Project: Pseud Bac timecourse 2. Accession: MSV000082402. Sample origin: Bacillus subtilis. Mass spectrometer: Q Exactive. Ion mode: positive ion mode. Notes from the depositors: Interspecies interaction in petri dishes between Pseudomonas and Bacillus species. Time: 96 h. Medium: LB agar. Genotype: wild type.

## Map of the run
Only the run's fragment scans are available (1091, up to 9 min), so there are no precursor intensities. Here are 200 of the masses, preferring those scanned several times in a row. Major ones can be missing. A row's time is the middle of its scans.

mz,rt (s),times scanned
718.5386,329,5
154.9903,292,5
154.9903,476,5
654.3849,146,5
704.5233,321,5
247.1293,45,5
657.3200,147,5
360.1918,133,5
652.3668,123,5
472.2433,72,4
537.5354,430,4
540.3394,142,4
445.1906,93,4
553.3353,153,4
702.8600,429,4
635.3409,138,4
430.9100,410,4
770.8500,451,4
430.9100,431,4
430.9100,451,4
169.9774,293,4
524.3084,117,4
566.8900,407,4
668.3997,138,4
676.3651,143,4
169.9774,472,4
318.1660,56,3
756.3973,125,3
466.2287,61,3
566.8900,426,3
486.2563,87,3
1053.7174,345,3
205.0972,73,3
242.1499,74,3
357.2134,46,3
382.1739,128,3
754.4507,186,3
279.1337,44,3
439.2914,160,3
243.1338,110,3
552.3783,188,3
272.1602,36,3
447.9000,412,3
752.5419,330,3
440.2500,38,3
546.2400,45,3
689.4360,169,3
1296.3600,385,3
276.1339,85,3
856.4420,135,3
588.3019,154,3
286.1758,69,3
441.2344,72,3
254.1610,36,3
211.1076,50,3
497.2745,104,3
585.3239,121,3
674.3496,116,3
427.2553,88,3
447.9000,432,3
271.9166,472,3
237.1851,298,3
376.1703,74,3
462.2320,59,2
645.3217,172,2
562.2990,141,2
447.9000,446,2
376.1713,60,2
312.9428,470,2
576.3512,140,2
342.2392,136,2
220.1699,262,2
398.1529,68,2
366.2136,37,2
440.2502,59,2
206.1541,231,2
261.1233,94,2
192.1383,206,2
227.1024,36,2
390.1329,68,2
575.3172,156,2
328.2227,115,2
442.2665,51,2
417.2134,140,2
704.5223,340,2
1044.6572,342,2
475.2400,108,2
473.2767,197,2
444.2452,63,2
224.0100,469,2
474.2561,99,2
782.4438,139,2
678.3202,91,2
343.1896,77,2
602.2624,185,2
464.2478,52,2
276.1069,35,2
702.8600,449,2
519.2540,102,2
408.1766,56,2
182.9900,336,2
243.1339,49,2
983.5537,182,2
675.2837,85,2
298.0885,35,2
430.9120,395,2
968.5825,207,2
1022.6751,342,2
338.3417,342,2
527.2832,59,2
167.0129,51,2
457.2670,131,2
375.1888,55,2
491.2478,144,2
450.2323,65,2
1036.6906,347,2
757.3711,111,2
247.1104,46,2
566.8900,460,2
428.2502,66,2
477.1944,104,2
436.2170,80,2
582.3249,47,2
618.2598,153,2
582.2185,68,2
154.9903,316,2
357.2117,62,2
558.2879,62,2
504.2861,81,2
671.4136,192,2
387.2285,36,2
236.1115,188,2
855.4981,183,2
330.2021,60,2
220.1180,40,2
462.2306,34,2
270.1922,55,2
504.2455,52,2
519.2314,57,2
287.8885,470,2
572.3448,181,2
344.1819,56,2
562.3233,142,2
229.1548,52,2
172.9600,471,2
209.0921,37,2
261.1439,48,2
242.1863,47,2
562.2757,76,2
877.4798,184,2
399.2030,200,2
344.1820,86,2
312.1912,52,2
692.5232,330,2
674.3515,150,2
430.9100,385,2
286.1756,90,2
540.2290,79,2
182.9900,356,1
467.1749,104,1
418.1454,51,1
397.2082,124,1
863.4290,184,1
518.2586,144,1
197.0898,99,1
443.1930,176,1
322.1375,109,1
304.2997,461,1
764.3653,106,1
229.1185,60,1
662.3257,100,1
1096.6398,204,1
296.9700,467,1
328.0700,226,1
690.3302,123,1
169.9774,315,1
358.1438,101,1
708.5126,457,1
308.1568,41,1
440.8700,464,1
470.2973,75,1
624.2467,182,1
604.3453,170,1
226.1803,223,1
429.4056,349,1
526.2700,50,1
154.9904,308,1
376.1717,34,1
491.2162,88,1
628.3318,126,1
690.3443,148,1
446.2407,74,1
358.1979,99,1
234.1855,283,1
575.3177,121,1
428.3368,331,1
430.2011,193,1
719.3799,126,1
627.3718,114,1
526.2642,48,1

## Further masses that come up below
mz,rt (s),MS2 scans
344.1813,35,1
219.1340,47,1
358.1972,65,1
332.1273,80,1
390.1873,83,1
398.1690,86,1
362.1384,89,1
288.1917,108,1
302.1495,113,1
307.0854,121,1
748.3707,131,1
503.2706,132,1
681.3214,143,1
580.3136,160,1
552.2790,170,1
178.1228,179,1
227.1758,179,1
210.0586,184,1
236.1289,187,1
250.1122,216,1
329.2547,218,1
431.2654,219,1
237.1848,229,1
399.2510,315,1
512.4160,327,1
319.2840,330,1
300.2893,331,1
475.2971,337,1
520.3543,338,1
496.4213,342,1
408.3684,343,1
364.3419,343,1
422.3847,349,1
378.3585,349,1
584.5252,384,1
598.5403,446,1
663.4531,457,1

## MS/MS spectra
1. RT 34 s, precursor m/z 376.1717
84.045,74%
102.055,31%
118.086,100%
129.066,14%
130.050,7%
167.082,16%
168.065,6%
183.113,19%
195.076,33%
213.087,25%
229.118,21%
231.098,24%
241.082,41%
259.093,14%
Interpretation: Tentatively Glu-Glu-Val, CC(C)C(NC(=O)C(CCC(=O)O)NC(=O)C(N)CCC(=O)O)C(=O)O or a related isomer (C15H25N3O8, [M+H]+). Estimated probability 0.57. Class: Polypeptides.
Fragment ions:
- m/z 259.093 C10H15N2O6+
- m/z 241.082 C10H13N2O5+
- m/z 231.098 C9H15N2O5+
- m/z 229.118 C10H17N2O4+
- m/z 213.087 C9H13N2O4+
- m/z 195.076 C9H11N2O3+
- m/z 183.113 C9H15N2O2+
- m/z 168.065 C8H10NO3+
- m/z 167.082 C8H11N2O2+
- m/z 130.050 C5H8NO3+
- m/z 129.066 C5H9N2O2+
- m/z 118.086 C5H12NO2+
- m/z 102.055 C4H8NO2+
- m/z 84.045 C4H6NO+

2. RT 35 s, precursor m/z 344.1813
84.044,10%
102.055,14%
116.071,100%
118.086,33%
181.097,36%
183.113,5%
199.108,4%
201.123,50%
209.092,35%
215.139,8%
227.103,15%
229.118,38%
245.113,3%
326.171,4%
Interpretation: Likely Glu-Val-Pro, CC(C)C(NC(=O)C(N)CCC(=O)O)C(=O)N1CCCC1C(=O)O or a close isomer (C15H25N3O6, [M+H]+). Estimated probability 0.72. Class: Carboxylic acids and derivatives.
Fragment ions:
- m/z 326.171 C15H24N3O5+ (loss of H2O)
- m/z 229.118 C10H17N2O4+
- m/z 227.103 C10H15N2O4+
- m/z 215.139 C10H19N2O3+
- m/z 209.092 C10H13N2O3+
- m/z 201.123 C9H17N2O3+
- m/z 199.108 C9H15N2O3+
- m/z 183.113 C9H15N2O2+
- m/z 181.097 C9H13N2O2+
- m/z 118.086 C5H12NO2+
- m/z 116.071 C5H10NO2+
- m/z 102.055 C4H8NO2+
- m/z 84.044 C4H6NO+

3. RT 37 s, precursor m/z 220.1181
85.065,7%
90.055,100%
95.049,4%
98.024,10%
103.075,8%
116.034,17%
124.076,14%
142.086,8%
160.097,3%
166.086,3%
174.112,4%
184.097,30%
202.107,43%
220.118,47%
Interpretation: Putatively pantothenic acid (C9H17NO5, [M+H]+): CC(C)(CO)C(O)C(=O)NCCC(=O)O.
Fragment ions:
- m/z 220.118 C9H18NO5+ precursor
- m/z 202.107 C9H16NO4+ (loss of H2O)
- m/z 184.097 C9H14NO3+ (loss of 2 H2O)
- m/z 174.112 C8H16NO3+ (loss of CH2O2)
- m/z 166.086 C9H12NO2+ (loss of 3 H2O)
- m/z 160.097 C7H14NO3+ (piece *CNC(=O)C(O)C(C)(C)CO)
- m/z 142.086 C7H12NO2+ (loss of C2H6O3)
- m/z 124.076 C7H10NO+
- m/z 116.034 C4H6NO3+ (piece *C(=O)NCCC(=O)O)
- m/z 103.075 C5H11O2+ (piece *C(O)C(C)(C)CO)
- m/z 98.024 C4H4NO2+
- m/z 95.049 C6H7O+
- m/z 90.055 C3H8NO2+
- m/z 85.065 C5H9O+

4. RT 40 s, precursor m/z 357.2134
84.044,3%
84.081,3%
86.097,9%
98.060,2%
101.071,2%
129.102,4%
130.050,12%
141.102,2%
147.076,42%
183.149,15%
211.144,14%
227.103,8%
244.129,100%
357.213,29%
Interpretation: Tentatively Ile-Pro-Gln, CCC(C)C(N)C(=O)N1CCCC1C(=O)NC(CCC(N)=O)C(=O)O or a related isomer (C16H28N4O5, [M+H]+). Estimated probability 0.53.
Fragment ions:
- m/z 357.213 C16H29N4O5+ precursor
- m/z 244.129 C10H18N3O4+
- m/z 227.103 C10H15N2O4+
- m/z 211.144 C11H19N2O2+
- m/z 183.149 C10H19N2O+
- m/z 147.076 C5H11N2O3+
- m/z 130.050 C5H8NO3+
- m/z 86.097 C5H12N+
Ranked candidates for C16H28N4O5 [M+H]+:
- Ile-Pro-Gln, CCC(C)C(N)C(=O)N1CCCC1C(=O)NC(CCC(N)=O)C(=O)O: 38%
- Leu-Pro-Gln, CC(C)CC(N)C(=O)N1CCCC1C(=O)NC(CCC(N)=O)C(=O)O: 20%
- not listed: 42%

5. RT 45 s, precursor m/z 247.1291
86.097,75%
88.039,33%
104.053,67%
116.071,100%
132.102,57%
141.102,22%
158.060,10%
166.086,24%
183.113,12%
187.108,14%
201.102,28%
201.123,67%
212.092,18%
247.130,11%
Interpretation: Level 3: C10H18N2O5 | [M+H]+ | aspartylleucine or isomer | CC(C)CC(NC(=O)C(N)CC(=O)O)C(=O)O.
Fragment ions:
- m/z 247.130 C10H19N2O5+ precursor
- m/z 212.092 C10H14NO4+ (loss of H2O + NH3)
- m/z 201.123 C9H17N2O3+ (loss of CH2O2)
- m/z 187.108 C8H15N2O3+ (loss of C2H4O2)
- m/z 183.113 C9H15N2O2+ (loss of CH2O2 + H2O)
- m/z 166.086 C9H12NO2+
- m/z 141.102 C7H13N2O+
- m/z 132.102 C6H14NO2+
- m/z 116.071 C5H10NO2+
- m/z 88.039 C3H6NO2+
- m/z 86.097 C5H12N+

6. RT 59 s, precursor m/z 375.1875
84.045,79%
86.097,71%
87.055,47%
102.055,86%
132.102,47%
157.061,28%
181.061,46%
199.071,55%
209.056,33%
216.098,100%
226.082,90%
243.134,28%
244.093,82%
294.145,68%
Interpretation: Tentatively Asn-Glu-Ile, CCC(C)C(NC(=O)C(CCC(=O)O)NC(=O)C(N)CC(N)=O)C(=O)O or a related isomer (C15H26N4O7, [M+H]+). Estimated probability 0.50.
Fragment ions:
- m/z 294.145 C14H20N3O4+
- m/z 244.093 C9H14N3O5+
- m/z 243.134 C11H19N2O4+
- m/z 226.082 C9H12N3O4+
- m/z 216.098 C8H14N3O4+
- m/z 199.071 C8H11N2O4+
- m/z 181.061 C8H9N2O3+
- m/z 157.061 C6H9N2O3+
- m/z 132.102 C6H14NO2+
- m/z 102.055 C4H8NO2+
- m/z 87.055 C3H7N2O+
- m/z 86.097 C5H12N+
- m/z 84.045 C4H6NO+
Ranked candidates for C15H26N4O7 [M+H]+:
- Asn-Glu-Ile, CCC(C)C(NC(=O)C(CCC(=O)O)NC(=O)C(N)CC(N)=O)C(=O)O: 7%
- Asn-Glu-Leu, CC(C)CC(NC(=O)C(CCC(=O)O)NC(=O)C(N)CC(N)=O)C(=O)O: 6%
- not listed: 87%

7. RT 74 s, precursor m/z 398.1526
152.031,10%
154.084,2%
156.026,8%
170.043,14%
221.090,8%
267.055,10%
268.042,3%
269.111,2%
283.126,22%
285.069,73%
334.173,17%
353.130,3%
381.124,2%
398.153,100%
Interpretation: Tentatively Asp-Ile-Glu, CCC(C)C(NC(=O)C(N)CC(=O)O)C(=O)NC(CCC(=O)O)C(=O)O or a related isomer (C15H25N3O8, [M+Na]+). Estimated probability 0.51. Class: Polypeptides.
Fragment ions:
- m/z 398.153 C15H25N3NaO8+ precursor
- m/z 285.069 C9H14N2NaO7+
- m/z 283.126 C11H20N2NaO5+
- m/z 268.042 C9H11NNaO7+
- m/z 221.090 C9H14N2NaO3+
- m/z 170.043 C5H9NNaO4+
- m/z 156.026 C4H7NNaO4+
- m/z 152.031 C5H7NNaO3+

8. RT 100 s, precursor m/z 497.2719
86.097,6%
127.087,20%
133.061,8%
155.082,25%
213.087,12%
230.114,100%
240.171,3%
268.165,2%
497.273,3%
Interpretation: Tentatively CCC(C)C(NC(=O)C1CCCN1C(=O)CN)C(=O)N1CCCC1C(=O)NC(CC(N)=O)C(=O)O or a related isomer (C22H36N6O7, [M+H]+). Estimated probability 0.52. Class: Polypeptides.
Fragment ions:
- m/z 497.273 C22H37N6O7+ precursor
- m/z 230.114 C9H16N3O4+
- m/z 213.087 C9H13N2O4+
- m/z 155.082 C7H11N2O2+
- m/z 133.061 C4H9N2O3+
- m/z 127.087 C6H11N2O+
- m/z 86.097 C5H12N+

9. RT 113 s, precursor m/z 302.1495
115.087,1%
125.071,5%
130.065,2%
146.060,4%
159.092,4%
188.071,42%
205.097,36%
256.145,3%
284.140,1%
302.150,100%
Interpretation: Tentatively prolyltryptophan, O=C(O)C(Cc1c[nH]c2ccccc12)NC(=O)C1CCCN1 or a related isomer (C16H19N3O3, [M+H]+). Estimated probability 0.70. Class: Carboxylic acids and derivatives.
Fragment ions:
- m/z 302.150 C16H20N3O3+ precursor
- m/z 256.145 C15H18N3O+ (loss of CH2O2)
- m/z 205.097 C11H13N2O2+ (loss of C5H7NO)
- m/z 188.071 C11H10NO2+
- m/z 159.092 C10H11N2+
- m/z 146.060 C9H8NO+
- m/z 130.065 C9H8N+
- m/z 125.071 C6H9N2O+

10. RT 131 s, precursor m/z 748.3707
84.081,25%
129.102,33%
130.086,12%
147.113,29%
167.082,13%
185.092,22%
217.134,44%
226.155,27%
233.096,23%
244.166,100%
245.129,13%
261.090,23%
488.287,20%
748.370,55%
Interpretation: Likely CSCCC(NC(=O)C(N)CCC(=O)O)C(=O)N1CCCC1C(=O)NC(Cc1ccccc1)C(=O)N1CCCC1C(=O)NC(CCCCN)C(=O)O or a close isomer (C35H53N7O9S, [M+H]+). Estimated probability 0.78. Class: Polypeptides.
Fragment ions:
- m/z 748.370 C35H54N7O9S+ precursor
- m/z 245.129 C14H17N2O2+
- m/z 244.166 C11H22N3O3+
- m/z 226.155 C11H20N3O2+
- m/z 217.134 C13H17N2O+
- m/z 185.092 C8H13N2O3+
- m/z 167.082 C8H11N2O2+
- m/z 147.113 C6H15N2O2+
- m/z 130.086 C6H12NO2+
- m/z 129.102 C6H13N2O+
- m/z 84.081 C5H10N+

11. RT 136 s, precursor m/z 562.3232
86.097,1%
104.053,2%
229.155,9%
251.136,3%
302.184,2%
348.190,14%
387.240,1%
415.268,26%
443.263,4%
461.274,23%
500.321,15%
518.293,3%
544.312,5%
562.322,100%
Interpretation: Tentatively CCC(C)C(N)C(=O)N1CCCC1C(=O)N1CCCC1C(=O)NC(CC(C)C)C(=O)NC(C(=O)O)C(C)O or a related isomer (C26H45N5O7, [M+Na]+). Estimated probability 0.52.
Fragment ions:
- m/z 562.322 C26H45N5NaO7+ precursor
- m/z 544.312 C26H43N5NaO6+ (loss of H2O)
- m/z 500.321 C25H43N5NaO4+ (loss of CH2O3)
- m/z 461.274 C22H38N4NaO5+
- m/z 443.263 C22H36N4NaO4+
- m/z 348.190 C16H27N3NaO4+
- m/z 302.184 C15H25N3NaO2+
- m/z 229.155 C11H21N2O3+
Ranked candidates for C26H45N5O7 [M+Na]+:
- CCC(C)C(N)C(=O)N1CCCC1C(=O)N1CCCC1C(=O)NC(CC(C)C)C(=O)NC(C(=O)O)C(C)O: 26%
- CCC(C)C(N)C(=O)N1CCCC1C(=O)N1CCCC1C(=O)NC(C(=O)NC(C(=O)O)C(C)O)C(C)CC (in silico): 5%
- CC(C)CC(N)C(=O)N1CCCC1C(=O)N1CCCC1C(=O)NC(CC(C)C)C(=O)NC(C(=O)O)C(C)O (in silico): 3%
- CCC(C)C(NC(=O)C1CCCN1C(=O)C1CCCN1C(=O)C(N)CC(C)C)C(=O)NC(C(=O)O)C(C)O (in silico): 3%
- not listed: 63%

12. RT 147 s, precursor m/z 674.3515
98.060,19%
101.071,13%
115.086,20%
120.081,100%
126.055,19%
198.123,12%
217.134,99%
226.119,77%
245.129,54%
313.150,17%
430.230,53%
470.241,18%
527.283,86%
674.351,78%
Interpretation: Likely CC(C)C(NC(=O)C(CO)NC(=O)C(CCC(N)=O)NC(=O)C1CCCN1C(=O)C1CCCN1C(=O)C(N)Cc1ccccc1)C(=O)O or a close isomer (C32H47N7O9, [M+H]+). Estimated probability 0.75. Class: Polypeptides.
Fragment ions:
- m/z 674.351 C32H48N7O9+ precursor
- m/z 527.283 C23H39N6O8+
- m/z 470.241 C24H32N5O5+
- m/z 430.230 C18H32N5O7+
- m/z 245.129 C14H17N2O2+
- m/z 226.119 C10H16N3O3+
- m/z 217.134 C13H17N2O+
- m/z 198.123 C9H16N3O2+
- m/z 126.055 C6H8NO2+
- m/z 120.081 C8H10N+
- m/z 115.086 C5H11N2O+
- m/z 101.071 C4H9N2O+
- m/z 98.060 C5H8NO+

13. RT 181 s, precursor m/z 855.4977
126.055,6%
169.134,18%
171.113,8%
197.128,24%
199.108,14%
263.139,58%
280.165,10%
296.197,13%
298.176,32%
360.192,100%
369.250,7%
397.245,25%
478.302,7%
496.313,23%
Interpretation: Tentatively CC(C)C(NC(=O)C(NC(=O)C1CCCN1C(=O)C(N)C(C)O)C(C)C)C(=O)NC(C(=O)N1CCCC1C(=O)N1CCCC1C(=O)NC(Cc1ccccc1)C(=O)O)C(C)C or a related isomer (C43H66N8O10, [M+H]+). Estimated probability 0.64. Class: Polypeptides.
Fragment ions:
- m/z 360.192 C19H26N3O4+
- m/z 298.176 C14H24N3O4+
- m/z 296.197 C15H26N3O3+
- m/z 280.165 C14H22N3O3+
- m/z 263.139 C14H19N2O3+
- m/z 199.108 C9H15N2O3+
- m/z 197.128 C10H17N2O2+
- m/z 171.113 C8H15N2O2+
- m/z 169.134 C9H17N2O+
- m/z 126.055 C6H8NO2+

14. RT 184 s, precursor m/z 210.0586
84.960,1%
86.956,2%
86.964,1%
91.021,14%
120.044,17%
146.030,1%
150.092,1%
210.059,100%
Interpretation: Tentatively Aerugine, OCC1CSC(c2ccccc2O)=N1 (C10H11NO2S, [M+H]+). Estimated probability 0.61. Class: Phenols.
Fragment ions:
- m/z 210.059 C10H12NO2S+ precursor
- m/z 150.092 C9H12NO+ (loss of COS)
- m/z 120.044 C7H6NO+ (loss of C3H6OS)
- m/z 91.021 C3H7OS+
Ranked candidates for C10H11NO2S [M+H]+:
- Aerugine, OCC1CSC(c2ccccc2O)=N1: 61%
- not listed: 39%

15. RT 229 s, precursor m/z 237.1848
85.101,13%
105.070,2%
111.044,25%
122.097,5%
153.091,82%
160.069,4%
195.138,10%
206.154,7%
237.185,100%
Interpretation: Likely CCCCCCc1c(O)cc(CCC)cc1O or a close isomer (C15H24O2, [M+H]+). Estimated probability 0.75. Class: Benzene and substituted derivatives.
Fragment ions:
- m/z 237.185 C15H25O2+ precursor
- m/z 195.138 C12H19O2+ (loss of C3H6)
- m/z 153.091 C9H13O2+ (loss of C6H12)
- m/z 111.044 C6H7O2+
- m/z 85.101 C6H13+
Ranked candidates for C15H24O2 [M+H]+:
- CCCCCCc1c(O)cc(CCC)cc1O: 45%
- not listed: 55%

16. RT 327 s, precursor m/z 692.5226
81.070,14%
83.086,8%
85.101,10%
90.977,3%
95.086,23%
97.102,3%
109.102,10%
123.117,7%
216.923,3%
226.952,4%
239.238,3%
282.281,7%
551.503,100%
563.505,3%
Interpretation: Lipid: PE 32:0 (C37H74NO8P, [M+H]+).
Fragment ions:
- m/z 551.503 C35H67O4+
- m/z 123.117 C9H15+
- m/z 109.102 C8H13+
- m/z 95.086 C7H11+
- m/z 85.101 C6H13+
- m/z 83.086 C6H11+
- m/z 81.070 C6H9+

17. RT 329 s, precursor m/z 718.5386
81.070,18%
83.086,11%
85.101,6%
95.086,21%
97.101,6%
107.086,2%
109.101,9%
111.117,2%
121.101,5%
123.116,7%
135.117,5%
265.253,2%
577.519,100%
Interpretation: Level 3: PE 34:1 | C39H76NO8P | [M+H]+.
Fragment ions:
- m/z 577.519 C37H69O4+
- m/z 135.117 C10H15+
- m/z 123.116 C9H15+
- m/z 121.101 C9H13+
- m/z 109.101 C8H13+
- m/z 97.101 C7H13+
- m/z 95.086 C7H11+
- m/z 85.101 C6H13+
- m/z 83.086 C6H11+
- m/z 81.070 C6H9+

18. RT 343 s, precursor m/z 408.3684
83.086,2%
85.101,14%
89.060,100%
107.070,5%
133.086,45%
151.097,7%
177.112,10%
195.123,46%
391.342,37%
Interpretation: Tentatively 2-[2-[2-(2-tetradecoxyethoxy)ethoxy]ethoxy]ethanol, CCCCCCCCCCCCCCOCCOCCOCCOCCO or a related isomer (C22H46O5, [M+NH4]+). Estimated probability 0.68. Class: Organooxygen compounds.
Fragment ions:
- m/z 391.342 C22H47O5+ (loss of NH3)
- m/z 195.123 C8H19O5+
- m/z 151.097 C6H15O4+
- m/z 107.070 C4H11O3+
- m/z 85.101 C6H13+

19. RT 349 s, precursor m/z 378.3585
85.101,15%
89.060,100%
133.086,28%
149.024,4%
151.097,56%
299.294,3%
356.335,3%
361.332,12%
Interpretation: Tentatively 2-[2-(2-pentadecoxyethoxy)ethoxy]ethanol, CCCCCCCCCCCCCCCOCCOCCOCCO or a related isomer (C21H44O4, [M+NH4]+). Estimated probability 0.66.
Fragment ions:
- m/z 361.332 C21H45O4+ (loss of NH3)
- m/z 151.097 C6H15O4+
- m/z 85.101 C6H13+

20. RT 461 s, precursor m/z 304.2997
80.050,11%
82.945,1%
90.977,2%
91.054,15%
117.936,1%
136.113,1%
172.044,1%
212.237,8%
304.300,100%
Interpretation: Tentatively Benzododecinium, CCCCCCCCCCCC[N+](C)(C)Cc1ccccc1 or a related isomer (C21H38N, [M]+). Estimated probability 0.67.
Fragment ions:
- m/z 304.300 C21H38N+ precursor
- m/z 212.237 C14H30N+ (loss of C7H8)
- m/z 136.113 C9H14N+
- m/z 91.054 C7H7+
- m/z 80.050 C5H6N+

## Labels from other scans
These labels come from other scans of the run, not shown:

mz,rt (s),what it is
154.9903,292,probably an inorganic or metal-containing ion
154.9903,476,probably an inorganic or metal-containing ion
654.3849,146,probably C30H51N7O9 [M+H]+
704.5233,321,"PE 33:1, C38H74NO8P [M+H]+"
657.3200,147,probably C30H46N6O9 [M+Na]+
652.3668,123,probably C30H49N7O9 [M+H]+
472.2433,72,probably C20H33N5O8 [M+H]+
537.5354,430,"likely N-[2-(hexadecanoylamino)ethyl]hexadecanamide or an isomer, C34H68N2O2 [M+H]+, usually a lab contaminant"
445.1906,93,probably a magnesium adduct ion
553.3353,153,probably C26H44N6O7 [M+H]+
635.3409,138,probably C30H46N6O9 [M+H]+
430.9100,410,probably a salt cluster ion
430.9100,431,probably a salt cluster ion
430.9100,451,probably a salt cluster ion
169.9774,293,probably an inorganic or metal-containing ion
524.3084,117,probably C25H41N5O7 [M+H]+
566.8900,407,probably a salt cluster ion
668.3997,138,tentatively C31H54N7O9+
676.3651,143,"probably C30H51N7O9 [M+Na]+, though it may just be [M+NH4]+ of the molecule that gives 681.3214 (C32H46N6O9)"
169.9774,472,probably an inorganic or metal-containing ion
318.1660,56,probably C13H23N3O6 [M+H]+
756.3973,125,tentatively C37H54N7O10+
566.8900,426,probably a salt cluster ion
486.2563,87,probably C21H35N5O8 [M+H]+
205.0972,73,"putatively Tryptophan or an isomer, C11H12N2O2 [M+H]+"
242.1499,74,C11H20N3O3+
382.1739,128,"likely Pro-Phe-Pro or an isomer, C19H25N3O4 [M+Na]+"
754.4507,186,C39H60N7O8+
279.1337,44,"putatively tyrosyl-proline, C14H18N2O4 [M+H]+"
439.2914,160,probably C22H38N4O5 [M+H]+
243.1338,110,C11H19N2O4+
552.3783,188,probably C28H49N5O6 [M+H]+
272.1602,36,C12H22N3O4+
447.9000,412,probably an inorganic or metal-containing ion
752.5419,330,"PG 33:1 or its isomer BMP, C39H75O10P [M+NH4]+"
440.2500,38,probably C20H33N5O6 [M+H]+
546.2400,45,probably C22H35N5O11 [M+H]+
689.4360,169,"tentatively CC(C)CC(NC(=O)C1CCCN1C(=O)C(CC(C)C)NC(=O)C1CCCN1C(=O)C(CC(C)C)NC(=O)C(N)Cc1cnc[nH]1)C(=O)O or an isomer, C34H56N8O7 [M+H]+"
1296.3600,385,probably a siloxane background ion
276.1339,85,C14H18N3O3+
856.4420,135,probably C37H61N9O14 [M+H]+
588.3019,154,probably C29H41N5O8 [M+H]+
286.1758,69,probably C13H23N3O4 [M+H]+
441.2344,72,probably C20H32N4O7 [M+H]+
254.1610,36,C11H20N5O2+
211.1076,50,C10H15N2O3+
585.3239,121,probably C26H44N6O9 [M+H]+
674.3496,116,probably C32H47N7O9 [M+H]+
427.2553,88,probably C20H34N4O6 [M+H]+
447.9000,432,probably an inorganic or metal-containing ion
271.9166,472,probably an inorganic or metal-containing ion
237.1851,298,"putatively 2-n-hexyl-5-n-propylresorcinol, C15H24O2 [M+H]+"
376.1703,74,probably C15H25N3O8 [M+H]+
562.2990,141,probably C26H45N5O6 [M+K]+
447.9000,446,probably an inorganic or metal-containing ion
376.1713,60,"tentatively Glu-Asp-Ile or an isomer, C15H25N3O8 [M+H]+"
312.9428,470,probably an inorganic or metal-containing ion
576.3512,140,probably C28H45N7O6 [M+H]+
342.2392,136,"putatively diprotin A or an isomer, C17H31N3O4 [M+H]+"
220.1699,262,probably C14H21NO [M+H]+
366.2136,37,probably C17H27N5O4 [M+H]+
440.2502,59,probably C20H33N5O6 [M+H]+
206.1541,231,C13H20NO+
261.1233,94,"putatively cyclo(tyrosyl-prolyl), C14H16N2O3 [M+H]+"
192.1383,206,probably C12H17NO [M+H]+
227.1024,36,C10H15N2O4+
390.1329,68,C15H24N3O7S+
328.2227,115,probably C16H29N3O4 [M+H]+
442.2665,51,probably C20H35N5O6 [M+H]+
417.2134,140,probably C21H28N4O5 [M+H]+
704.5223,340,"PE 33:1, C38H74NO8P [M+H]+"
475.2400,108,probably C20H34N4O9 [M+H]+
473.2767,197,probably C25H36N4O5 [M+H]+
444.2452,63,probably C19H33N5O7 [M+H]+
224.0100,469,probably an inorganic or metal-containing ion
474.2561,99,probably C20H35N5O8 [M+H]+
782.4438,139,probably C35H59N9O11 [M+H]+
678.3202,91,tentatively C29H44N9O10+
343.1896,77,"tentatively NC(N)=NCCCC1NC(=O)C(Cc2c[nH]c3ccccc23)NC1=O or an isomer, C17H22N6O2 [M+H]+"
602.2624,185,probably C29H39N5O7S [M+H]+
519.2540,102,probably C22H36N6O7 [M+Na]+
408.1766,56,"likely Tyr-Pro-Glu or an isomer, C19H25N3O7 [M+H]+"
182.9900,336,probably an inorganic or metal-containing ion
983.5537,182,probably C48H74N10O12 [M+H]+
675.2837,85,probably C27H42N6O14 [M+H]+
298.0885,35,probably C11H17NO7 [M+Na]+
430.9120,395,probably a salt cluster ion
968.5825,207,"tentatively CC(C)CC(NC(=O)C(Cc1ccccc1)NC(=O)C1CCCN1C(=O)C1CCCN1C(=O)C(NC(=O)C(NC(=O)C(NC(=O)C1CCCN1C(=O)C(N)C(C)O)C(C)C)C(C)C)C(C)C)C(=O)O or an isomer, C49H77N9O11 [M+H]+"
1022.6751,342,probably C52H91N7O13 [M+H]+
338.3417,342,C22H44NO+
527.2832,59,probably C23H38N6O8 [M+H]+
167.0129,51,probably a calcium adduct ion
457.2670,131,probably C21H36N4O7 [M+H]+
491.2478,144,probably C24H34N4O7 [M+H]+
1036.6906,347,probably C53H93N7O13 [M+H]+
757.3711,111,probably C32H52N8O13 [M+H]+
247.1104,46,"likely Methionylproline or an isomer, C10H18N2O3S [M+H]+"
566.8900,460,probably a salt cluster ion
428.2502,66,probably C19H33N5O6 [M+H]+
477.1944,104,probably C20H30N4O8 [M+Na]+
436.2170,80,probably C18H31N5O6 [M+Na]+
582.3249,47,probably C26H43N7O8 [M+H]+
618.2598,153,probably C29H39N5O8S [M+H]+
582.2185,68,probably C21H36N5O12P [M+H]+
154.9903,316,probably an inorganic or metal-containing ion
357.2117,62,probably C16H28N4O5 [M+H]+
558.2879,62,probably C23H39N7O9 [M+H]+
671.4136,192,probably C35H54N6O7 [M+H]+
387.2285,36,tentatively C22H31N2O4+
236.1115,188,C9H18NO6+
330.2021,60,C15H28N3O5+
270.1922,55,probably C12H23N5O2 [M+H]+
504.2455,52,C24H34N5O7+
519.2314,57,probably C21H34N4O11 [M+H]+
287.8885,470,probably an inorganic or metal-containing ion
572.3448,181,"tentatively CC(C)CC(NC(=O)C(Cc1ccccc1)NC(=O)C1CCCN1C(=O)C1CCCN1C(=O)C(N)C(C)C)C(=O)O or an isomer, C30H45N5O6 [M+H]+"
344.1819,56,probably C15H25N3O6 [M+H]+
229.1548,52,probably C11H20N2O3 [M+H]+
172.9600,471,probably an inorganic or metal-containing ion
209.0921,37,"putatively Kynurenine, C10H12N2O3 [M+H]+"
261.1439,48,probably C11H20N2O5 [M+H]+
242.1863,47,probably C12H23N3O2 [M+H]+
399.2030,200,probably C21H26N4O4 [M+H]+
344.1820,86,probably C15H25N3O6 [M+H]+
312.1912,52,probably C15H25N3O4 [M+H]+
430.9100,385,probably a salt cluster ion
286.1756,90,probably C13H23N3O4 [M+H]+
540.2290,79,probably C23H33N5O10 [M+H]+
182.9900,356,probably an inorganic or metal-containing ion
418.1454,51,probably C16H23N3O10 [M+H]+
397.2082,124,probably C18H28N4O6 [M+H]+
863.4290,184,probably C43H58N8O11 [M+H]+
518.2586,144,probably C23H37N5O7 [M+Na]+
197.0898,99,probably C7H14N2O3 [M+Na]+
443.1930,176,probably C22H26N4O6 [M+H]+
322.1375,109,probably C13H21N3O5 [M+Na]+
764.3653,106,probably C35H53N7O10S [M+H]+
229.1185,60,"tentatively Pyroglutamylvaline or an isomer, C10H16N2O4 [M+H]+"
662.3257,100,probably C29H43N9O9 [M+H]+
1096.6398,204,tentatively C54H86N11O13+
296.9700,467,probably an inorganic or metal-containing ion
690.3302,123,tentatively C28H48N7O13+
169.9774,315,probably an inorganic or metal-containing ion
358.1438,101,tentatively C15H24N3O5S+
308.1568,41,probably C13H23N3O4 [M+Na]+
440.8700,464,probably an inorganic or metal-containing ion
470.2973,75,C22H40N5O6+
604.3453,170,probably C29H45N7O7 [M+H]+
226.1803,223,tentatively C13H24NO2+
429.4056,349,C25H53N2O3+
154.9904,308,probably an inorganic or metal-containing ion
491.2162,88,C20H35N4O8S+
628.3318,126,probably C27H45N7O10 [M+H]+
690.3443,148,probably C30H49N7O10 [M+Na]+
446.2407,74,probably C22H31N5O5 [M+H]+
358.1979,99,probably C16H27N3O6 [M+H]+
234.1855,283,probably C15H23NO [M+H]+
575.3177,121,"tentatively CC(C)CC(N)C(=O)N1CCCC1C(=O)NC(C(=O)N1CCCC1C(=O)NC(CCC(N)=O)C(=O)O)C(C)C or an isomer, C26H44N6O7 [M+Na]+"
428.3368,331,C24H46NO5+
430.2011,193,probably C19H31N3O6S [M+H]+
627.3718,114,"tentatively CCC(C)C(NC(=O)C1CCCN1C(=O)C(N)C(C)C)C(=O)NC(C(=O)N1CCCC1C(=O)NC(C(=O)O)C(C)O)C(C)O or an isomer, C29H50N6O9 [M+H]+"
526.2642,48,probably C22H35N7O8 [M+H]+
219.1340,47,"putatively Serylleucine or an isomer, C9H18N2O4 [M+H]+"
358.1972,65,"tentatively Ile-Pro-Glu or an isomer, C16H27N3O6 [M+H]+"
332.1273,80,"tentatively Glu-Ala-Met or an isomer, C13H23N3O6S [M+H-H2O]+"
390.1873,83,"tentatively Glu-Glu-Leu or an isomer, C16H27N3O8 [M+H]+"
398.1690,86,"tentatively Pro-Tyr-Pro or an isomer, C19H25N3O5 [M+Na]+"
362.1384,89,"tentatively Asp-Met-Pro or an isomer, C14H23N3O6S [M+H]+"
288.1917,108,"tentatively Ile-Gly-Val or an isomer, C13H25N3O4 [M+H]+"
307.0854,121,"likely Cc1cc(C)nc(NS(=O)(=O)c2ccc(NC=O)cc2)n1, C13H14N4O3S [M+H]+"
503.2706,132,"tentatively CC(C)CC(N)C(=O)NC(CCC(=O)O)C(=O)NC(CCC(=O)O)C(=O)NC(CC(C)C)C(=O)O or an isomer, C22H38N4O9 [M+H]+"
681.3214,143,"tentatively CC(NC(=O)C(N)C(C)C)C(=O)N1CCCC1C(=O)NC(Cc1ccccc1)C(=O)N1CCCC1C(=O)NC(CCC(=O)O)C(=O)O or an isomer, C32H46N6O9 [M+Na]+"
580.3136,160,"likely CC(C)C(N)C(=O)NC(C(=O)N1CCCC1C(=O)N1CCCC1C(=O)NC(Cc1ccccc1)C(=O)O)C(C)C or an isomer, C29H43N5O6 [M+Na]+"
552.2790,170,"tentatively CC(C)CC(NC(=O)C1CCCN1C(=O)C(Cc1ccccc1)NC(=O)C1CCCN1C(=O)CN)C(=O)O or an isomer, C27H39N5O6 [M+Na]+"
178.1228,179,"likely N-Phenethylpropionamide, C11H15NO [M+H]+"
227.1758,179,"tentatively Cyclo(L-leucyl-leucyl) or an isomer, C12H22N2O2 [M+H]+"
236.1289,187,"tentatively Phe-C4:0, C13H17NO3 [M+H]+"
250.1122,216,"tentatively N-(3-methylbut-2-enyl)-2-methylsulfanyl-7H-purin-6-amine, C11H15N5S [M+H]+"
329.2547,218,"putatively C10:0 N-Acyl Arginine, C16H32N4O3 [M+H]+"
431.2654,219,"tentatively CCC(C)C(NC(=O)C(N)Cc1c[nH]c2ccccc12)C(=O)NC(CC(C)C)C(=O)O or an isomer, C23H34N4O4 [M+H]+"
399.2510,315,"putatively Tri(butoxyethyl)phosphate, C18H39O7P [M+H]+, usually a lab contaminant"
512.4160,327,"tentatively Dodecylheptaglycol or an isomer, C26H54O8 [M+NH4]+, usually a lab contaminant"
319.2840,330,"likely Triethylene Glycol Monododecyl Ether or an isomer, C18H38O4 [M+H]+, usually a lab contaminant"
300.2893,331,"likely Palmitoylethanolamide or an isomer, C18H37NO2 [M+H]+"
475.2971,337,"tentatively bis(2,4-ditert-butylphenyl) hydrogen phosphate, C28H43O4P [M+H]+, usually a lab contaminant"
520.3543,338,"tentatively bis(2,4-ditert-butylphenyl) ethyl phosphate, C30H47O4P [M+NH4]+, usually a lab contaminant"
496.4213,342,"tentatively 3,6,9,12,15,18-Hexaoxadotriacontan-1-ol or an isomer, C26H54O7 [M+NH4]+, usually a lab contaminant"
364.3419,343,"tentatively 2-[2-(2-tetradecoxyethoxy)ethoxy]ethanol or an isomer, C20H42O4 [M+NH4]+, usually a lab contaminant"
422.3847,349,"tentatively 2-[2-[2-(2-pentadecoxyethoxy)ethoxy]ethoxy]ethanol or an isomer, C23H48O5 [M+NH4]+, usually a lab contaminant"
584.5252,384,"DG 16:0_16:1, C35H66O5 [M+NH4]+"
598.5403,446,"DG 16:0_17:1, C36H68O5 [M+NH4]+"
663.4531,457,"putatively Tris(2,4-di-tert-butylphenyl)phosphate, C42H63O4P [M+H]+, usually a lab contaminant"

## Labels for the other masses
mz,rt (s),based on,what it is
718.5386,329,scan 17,"PE 34:1, C39H76NO8P [M+H]+"
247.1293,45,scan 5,"tentatively aspartylleucine or an isomer, C10H18N2O5 [M+H]+"
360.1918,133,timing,probably [M+H]+ of the molecule that gives 382.1739 (likely Pro-Phe-Pro or an isomer)
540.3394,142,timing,probably [M+H]+ of the molecule that gives 562.3233 (C26H45N5O7)
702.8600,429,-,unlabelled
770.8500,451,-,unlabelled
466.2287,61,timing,probably [M+Na]+ of the molecule that gives 444.2452 (C19H33N5O7)
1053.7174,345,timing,probably [M+NH4]+ of the molecule that gives 1036.6906 (C53H93N7O13)
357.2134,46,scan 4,"tentatively Ile-Pro-Gln or an isomer, C16H28N4O5 [M+H]+"
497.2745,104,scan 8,"tentatively CCC(C)C(NC(=O)C1CCCN1C(=O)CN)C(=O)N1CCCC1C(=O)NC(CC(N)=O)C(=O)O or an isomer, C22H36N6O7 [M+H]+"
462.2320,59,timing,probably [M+Na]+ of the molecule that gives 440.2502 (C20H33N5O6)
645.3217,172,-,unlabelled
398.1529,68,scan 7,"tentatively Asp-Ile-Glu or an isomer, C15H25N3O8 [M+Na]+"
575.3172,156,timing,probably [M+Na]+ of the molecule that gives 553.3353 (C26H44N6O7)
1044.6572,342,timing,probably [M+Na]+ of the molecule that gives 1022.6751 (C52H91N7O13)
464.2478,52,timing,probably [M+Na]+ of the molecule that gives 442.2665 (C20H35N5O6)
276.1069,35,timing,probably [M+H]+ of the molecule that gives 298.0885 (C11H17NO7)
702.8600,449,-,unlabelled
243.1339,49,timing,probably [M+H-H2O]+ of the molecule that gives 261.1439 (C11H20N2O5)
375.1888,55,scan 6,"tentatively Asn-Glu-Ile or an isomer, C15H26N4O7 [M+H]+"
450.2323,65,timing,probably [M+Na]+ of the molecule that gives 428.2502 (C19H33N5O6)
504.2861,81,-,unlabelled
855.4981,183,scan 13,"tentatively CC(C)C(NC(=O)C(NC(=O)C1CCCN1C(=O)C(N)C(C)O)C(C)C)C(=O)NC(C(=O)N1CCCC1C(=O)N1CCCC1C(=O)NC(Cc1ccccc1)C(=O)O)C(C)C or an isomer, C43H66N8O10 [M+H]+"
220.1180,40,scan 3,"putatively pantothenic acid, C9H17NO5 [M+H]+"
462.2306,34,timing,probably [M+Na]+ of the molecule that gives 440.2500 (C20H33N5O6)
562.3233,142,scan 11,"tentatively CCC(C)C(N)C(=O)N1CCCC1C(=O)N1CCCC1C(=O)NC(CC(C)C)C(=O)NC(C(=O)O)C(C)O or an isomer, C26H45N5O7 [M+Na]+"
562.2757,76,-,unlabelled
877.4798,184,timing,probably [M+Na]+ of the molecule that gives 855.4981 (C43H66N8O10)
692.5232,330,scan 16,"PE 32:0, C37H74NO8P [M+H]+"
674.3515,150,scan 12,"likely CC(C)C(NC(=O)C(CO)NC(=O)C(CCC(N)=O)NC(=O)C1CCCN1C(=O)C1CCCN1C(=O)C(N)Cc1ccccc1)C(=O)O or an isomer, C32H47N7O9 [M+H]+"
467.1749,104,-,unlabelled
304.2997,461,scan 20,"tentatively Benzododecinium or an isomer, C21H38N [M]+, usually a lab contaminant"
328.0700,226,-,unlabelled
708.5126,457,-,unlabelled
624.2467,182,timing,probably [M+Na]+ of the molecule that gives 602.2624 (C29H39N5O7S)
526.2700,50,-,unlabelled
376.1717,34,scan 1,"tentatively Glu-Glu-Val or an isomer, C15H25N3O8 [M+H]+"
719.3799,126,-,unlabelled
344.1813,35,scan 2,"likely Glu-Val-Pro or an isomer, C15H25N3O6 [M+H]+"
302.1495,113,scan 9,"tentatively prolyltryptophan or an isomer, C16H19N3O3 [M+H]+"
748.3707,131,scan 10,"likely CSCCC(NC(=O)C(N)CCC(=O)O)C(=O)N1CCCC1C(=O)NC(Cc1ccccc1)C(=O)N1CCCC1C(=O)NC(CCCCN)C(=O)O or an isomer, C35H53N7O9S [M+H]+"
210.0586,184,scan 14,"tentatively Aerugine, C10H11NO2S [M+H]+"
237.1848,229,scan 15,"likely CCCCCCc1c(O)cc(CCC)cc1O or an isomer, C15H24O2 [M+H]+"
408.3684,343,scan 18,"tentatively 2-[2-[2-(2-tetradecoxyethoxy)ethoxy]ethoxy]ethanol or an isomer, C22H46O5 [M+NH4]+, usually a lab contaminant"
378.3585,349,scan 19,"tentatively 2-[2-(2-pentadecoxyethoxy)ethoxy]ethanol or an isomer, C21H44O4 [M+NH4]+, usually a lab contaminant"

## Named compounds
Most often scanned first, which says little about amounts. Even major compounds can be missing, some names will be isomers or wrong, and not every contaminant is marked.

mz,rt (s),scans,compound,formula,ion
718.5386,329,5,PE 34:1,C39H76NO8P,[M+H]+
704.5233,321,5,PE 33:1,C38H74NO8P,[M+H]+
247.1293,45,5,tentatively aspartylleucine or an isomer,C10H18N2O5,[M+H]+
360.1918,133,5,likely Pro-Phe-Pro or an isomer,C19H25N3O4,probably [M+H]+
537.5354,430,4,"likely N-[2-(hexadecanoylamino)ethyl]hexadecanamide or an isomer, usually a lab contaminant",C34H68N2O2,[M+H]+
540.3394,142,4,tentatively CCC(C)C(N)C(=O)N1CCCC1C(=O)N1CCCC1C(=O)NC(CC(C)C)C(=O)NC(C(=O)O)C(C)O or an isomer,C26H45N5O7,probably [M+H]+
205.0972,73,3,putatively Tryptophan or an isomer,C11H12N2O2,[M+H]+
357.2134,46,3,tentatively Ile-Pro-Gln or an isomer,C16H28N4O5,[M+H]+
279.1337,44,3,putatively tyrosyl-proline,C14H18N2O4,[M+H]+
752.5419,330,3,PG 33:1 or its isomer BMP,C39H75O10P,[M+NH4]+
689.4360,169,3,tentatively CC(C)CC(NC(=O)C1CCCN1C(=O)C(CC(C)C)NC(=O)C1CCCN1C(=O)C(CC(C)C)NC(=O)C(N)Cc1cnc[nH]1)C(=O)O or an isomer,C34H56N8O7,[M+H]+
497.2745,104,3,tentatively CCC(C)C(NC(=O)C1CCCN1C(=O)CN)C(=O)N1CCCC1C(=O)NC(CC(N)=O)C(=O)O or an isomer,C22H36N6O7,[M+H]+
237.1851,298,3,putatively 2-n-hexyl-5-n-propylresorcinol,C15H24O2,[M+H]+
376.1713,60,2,tentatively Glu-Asp-Ile or an isomer,C15H25N3O8,[M+H]+
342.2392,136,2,putatively diprotin A or an isomer,C17H31N3O4,[M+H]+
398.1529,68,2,tentatively Asp-Ile-Glu or an isomer,C15H25N3O8,[M+Na]+
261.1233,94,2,putatively cyclo(tyrosyl-prolyl),C14H16N2O3,[M+H]+
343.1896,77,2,tentatively NC(N)=NCCCC1NC(=O)C(Cc2c[nH]c3ccccc23)NC1=O or an isomer,C17H22N6O2,[M+H]+
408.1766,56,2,likely Tyr-Pro-Glu or an isomer,C19H25N3O7,[M+H]+
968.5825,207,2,tentatively CC(C)CC(NC(=O)C(Cc1ccccc1)NC(=O)C1CCCN1C(=O)C1CCCN1C(=O)C(NC(=O)C(NC(=O)C(NC(=O)C1CCCN1C(=O)C(N)C(C)O)C(C)C)C(C)C)C(C)C)C(=O)O or an isomer,C49H77N9O11,[M+H]+
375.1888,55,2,tentatively Asn-Glu-Ile or an isomer,C15H26N4O7,[M+H]+
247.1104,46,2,likely Methionylproline or an isomer,C10H18N2O3S,[M+H]+
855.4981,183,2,tentatively CC(C)C(NC(=O)C(NC(=O)C1CCCN1C(=O)C(N)C(C)O)C(C)C)C(=O)NC(C(=O)N1CCCC1C(=O)N1CCCC1C(=O)NC(Cc1ccccc1)C(=O)O)C(C)C or an isomer,C43H66N8O10,[M+H]+
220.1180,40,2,putatively pantothenic acid,C9H17NO5,[M+H]+
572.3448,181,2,tentatively CC(C)CC(NC(=O)C(Cc1ccccc1)NC(=O)C1CCCN1C(=O)C1CCCN1C(=O)C(N)C(C)C)C(=O)O or an isomer,C30H45N5O6,[M+H]+
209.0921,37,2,putatively Kynurenine,C10H12N2O3,[M+H]+
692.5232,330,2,PE 32:0,C37H74NO8P,[M+H]+
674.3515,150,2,likely CC(C)C(NC(=O)C(CO)NC(=O)C(CCC(N)=O)NC(=O)C1CCCN1C(=O)C1CCCN1C(=O)C(N)Cc1ccccc1)C(=O)O or an isomer,C32H47N7O9,[M+H]+
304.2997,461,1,"tentatively Benzododecinium or an isomer, usually a lab contaminant",C21H38N,[M]+
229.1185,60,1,tentatively Pyroglutamylvaline or an isomer,C10H16N2O4,[M+H]+
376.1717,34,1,tentatively Glu-Glu-Val or an isomer,C15H25N3O8,[M+H]+
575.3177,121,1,tentatively CC(C)CC(N)C(=O)N1CCCC1C(=O)NC(C(=O)N1CCCC1C(=O)NC(CCC(N)=O)C(=O)O)C(C)C or an isomer,C26H44N6O7,[M+Na]+
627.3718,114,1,tentatively CCC(C)C(NC(=O)C1CCCN1C(=O)C(N)C(C)C)C(=O)NC(C(=O)N1CCCC1C(=O)NC(C(=O)O)C(C)O)C(C)O or an isomer,C29H50N6O9,[M+H]+
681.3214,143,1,tentatively CC(NC(=O)C(N)C(C)C)C(=O)N1CCCC1C(=O)NC(Cc1ccccc1)C(=O)N1CCCC1C(=O)NC(CCC(=O)O)C(=O)O or an isomer,C32H46N6O9,[M+Na]+
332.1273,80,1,tentatively Glu-Ala-Met or an isomer,C13H23N3O6S,[M+H-H2O]+
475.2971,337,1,"tentatively bis(2,4-ditert-butylphenyl) hydrogen phosphate, usually a lab contaminant",C28H43O4P,[M+H]+
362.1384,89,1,tentatively Asp-Met-Pro or an isomer,C14H23N3O6S,[M+H]+
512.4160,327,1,"tentatively Dodecylheptaglycol or an isomer, usually a lab contaminant",C26H54O8,[M+NH4]+
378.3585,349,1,"tentatively 2-[2-(2-pentadecoxyethoxy)ethoxy]ethanol or an isomer, usually a lab contaminant",C21H44O4,[M+NH4]+
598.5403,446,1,DG 16:0_17:1,C36H68O5,[M+NH4]+
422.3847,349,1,"tentatively 2-[2-[2-(2-pentadecoxyethoxy)ethoxy]ethoxy]ethanol or an isomer, usually a lab contaminant",C23H48O5,[M+NH4]+
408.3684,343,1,"tentatively 2-[2-[2-(2-tetradecoxyethoxy)ethoxy]ethoxy]ethanol or an isomer, usually a lab contaminant",C22H46O5,[M+NH4]+
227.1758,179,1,tentatively Cyclo(L-leucyl-leucyl) or an isomer,C12H22N2O2,[M+H]+
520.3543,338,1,"tentatively bis(2,4-ditert-butylphenyl) ethyl phosphate, usually a lab contaminant",C30H47O4P,[M+NH4]+
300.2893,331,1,likely Palmitoylethanolamide or an isomer,C18H37NO2,[M+H]+
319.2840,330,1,"likely Triethylene Glycol Monododecyl Ether or an isomer, usually a lab contaminant",C18H38O4,[M+H]+
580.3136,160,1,likely CC(C)C(N)C(=O)NC(C(=O)N1CCCC1C(=O)N1CCCC1C(=O)NC(Cc1ccccc1)C(=O)O)C(C)C or an isomer,C29H43N5O6,[M+Na]+
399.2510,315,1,"putatively Tri(butoxyethyl)phosphate, usually a lab contaminant",C18H39O7P,[M+H]+
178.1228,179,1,likely N-Phenethylpropionamide,C11H15NO,[M+H]+
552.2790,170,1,tentatively CC(C)CC(NC(=O)C1CCCN1C(=O)C(Cc1ccccc1)NC(=O)C1CCCN1C(=O)CN)C(=O)O or an isomer,C27H39N5O6,[M+Na]+
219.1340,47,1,putatively Serylleucine or an isomer,C9H18N2O4,[M+H]+
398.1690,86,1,tentatively Pro-Tyr-Pro or an isomer,C19H25N3O5,[M+Na]+
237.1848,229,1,likely CCCCCCc1c(O)cc(CCC)cc1O or an isomer,C15H24O2,[M+H]+
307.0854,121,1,likely Cc1cc(C)nc(NS(=O)(=O)c2ccc(NC=O)cc2)n1,C13H14N4O3S,[M+H]+
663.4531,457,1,"putatively Tris(2,4-di-tert-butylphenyl)phosphate, usually a lab contaminant",C42H63O4P,[M+H]+
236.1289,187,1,tentatively Phe-C4:0,C13H17NO3,[M+H]+
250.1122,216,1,tentatively N-(3-methylbut-2-enyl)-2-methylsulfanyl-7H-purin-6-amine,C11H15N5S,[M+H]+
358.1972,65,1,tentatively Ile-Pro-Glu or an isomer,C16H27N3O6,[M+H]+
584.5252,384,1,DG 16:0_16:1,C35H66O5,[M+NH4]+
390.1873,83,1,tentatively Glu-Glu-Leu or an isomer,C16H27N3O8,[M+H]+
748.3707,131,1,likely CSCCC(NC(=O)C(N)CCC(=O)O)C(=O)N1CCCC1C(=O)NC(Cc1ccccc1)C(=O)N1CCCC1C(=O)NC(CCCCN)C(=O)O or an isomer,C35H53N7O9S,[M+H]+
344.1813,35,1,likely Glu-Val-Pro or an isomer,C15H25N3O6,[M+H]+
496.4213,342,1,"tentatively 3,6,9,12,15,18-Hexaoxadotriacontan-1-ol or an isomer, usually a lab contaminant",C26H54O7,[M+NH4]+
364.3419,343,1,"tentatively 2-[2-(2-tetradecoxyethoxy)ethoxy]ethanol or an isomer, usually a lab contaminant",C20H42O4,[M+NH4]+
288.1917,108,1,tentatively Ile-Gly-Val or an isomer,C13H25N3O4,[M+H]+
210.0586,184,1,tentatively Aerugine,C10H11NO2S,[M+H]+
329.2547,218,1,putatively C10:0 N-Acyl Arginine,C16H32N4O3,[M+H]+
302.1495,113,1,tentatively prolyltryptophan or an isomer,C16H19N3O3,[M+H]+
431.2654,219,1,tentatively CCC(C)C(NC(=O)C(N)Cc1c[nH]c2ccccc12)C(=O)NC(CC(C)C)C(=O)O or an isomer,C23H34N4O4,[M+H]+
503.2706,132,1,tentatively CC(C)CC(N)C(=O)NC(CCC(=O)O)C(=O)NC(CCC(=O)O)C(=O)NC(CC(C)C)C(=O)O or an isomer,C22H38N4O9,[M+H]+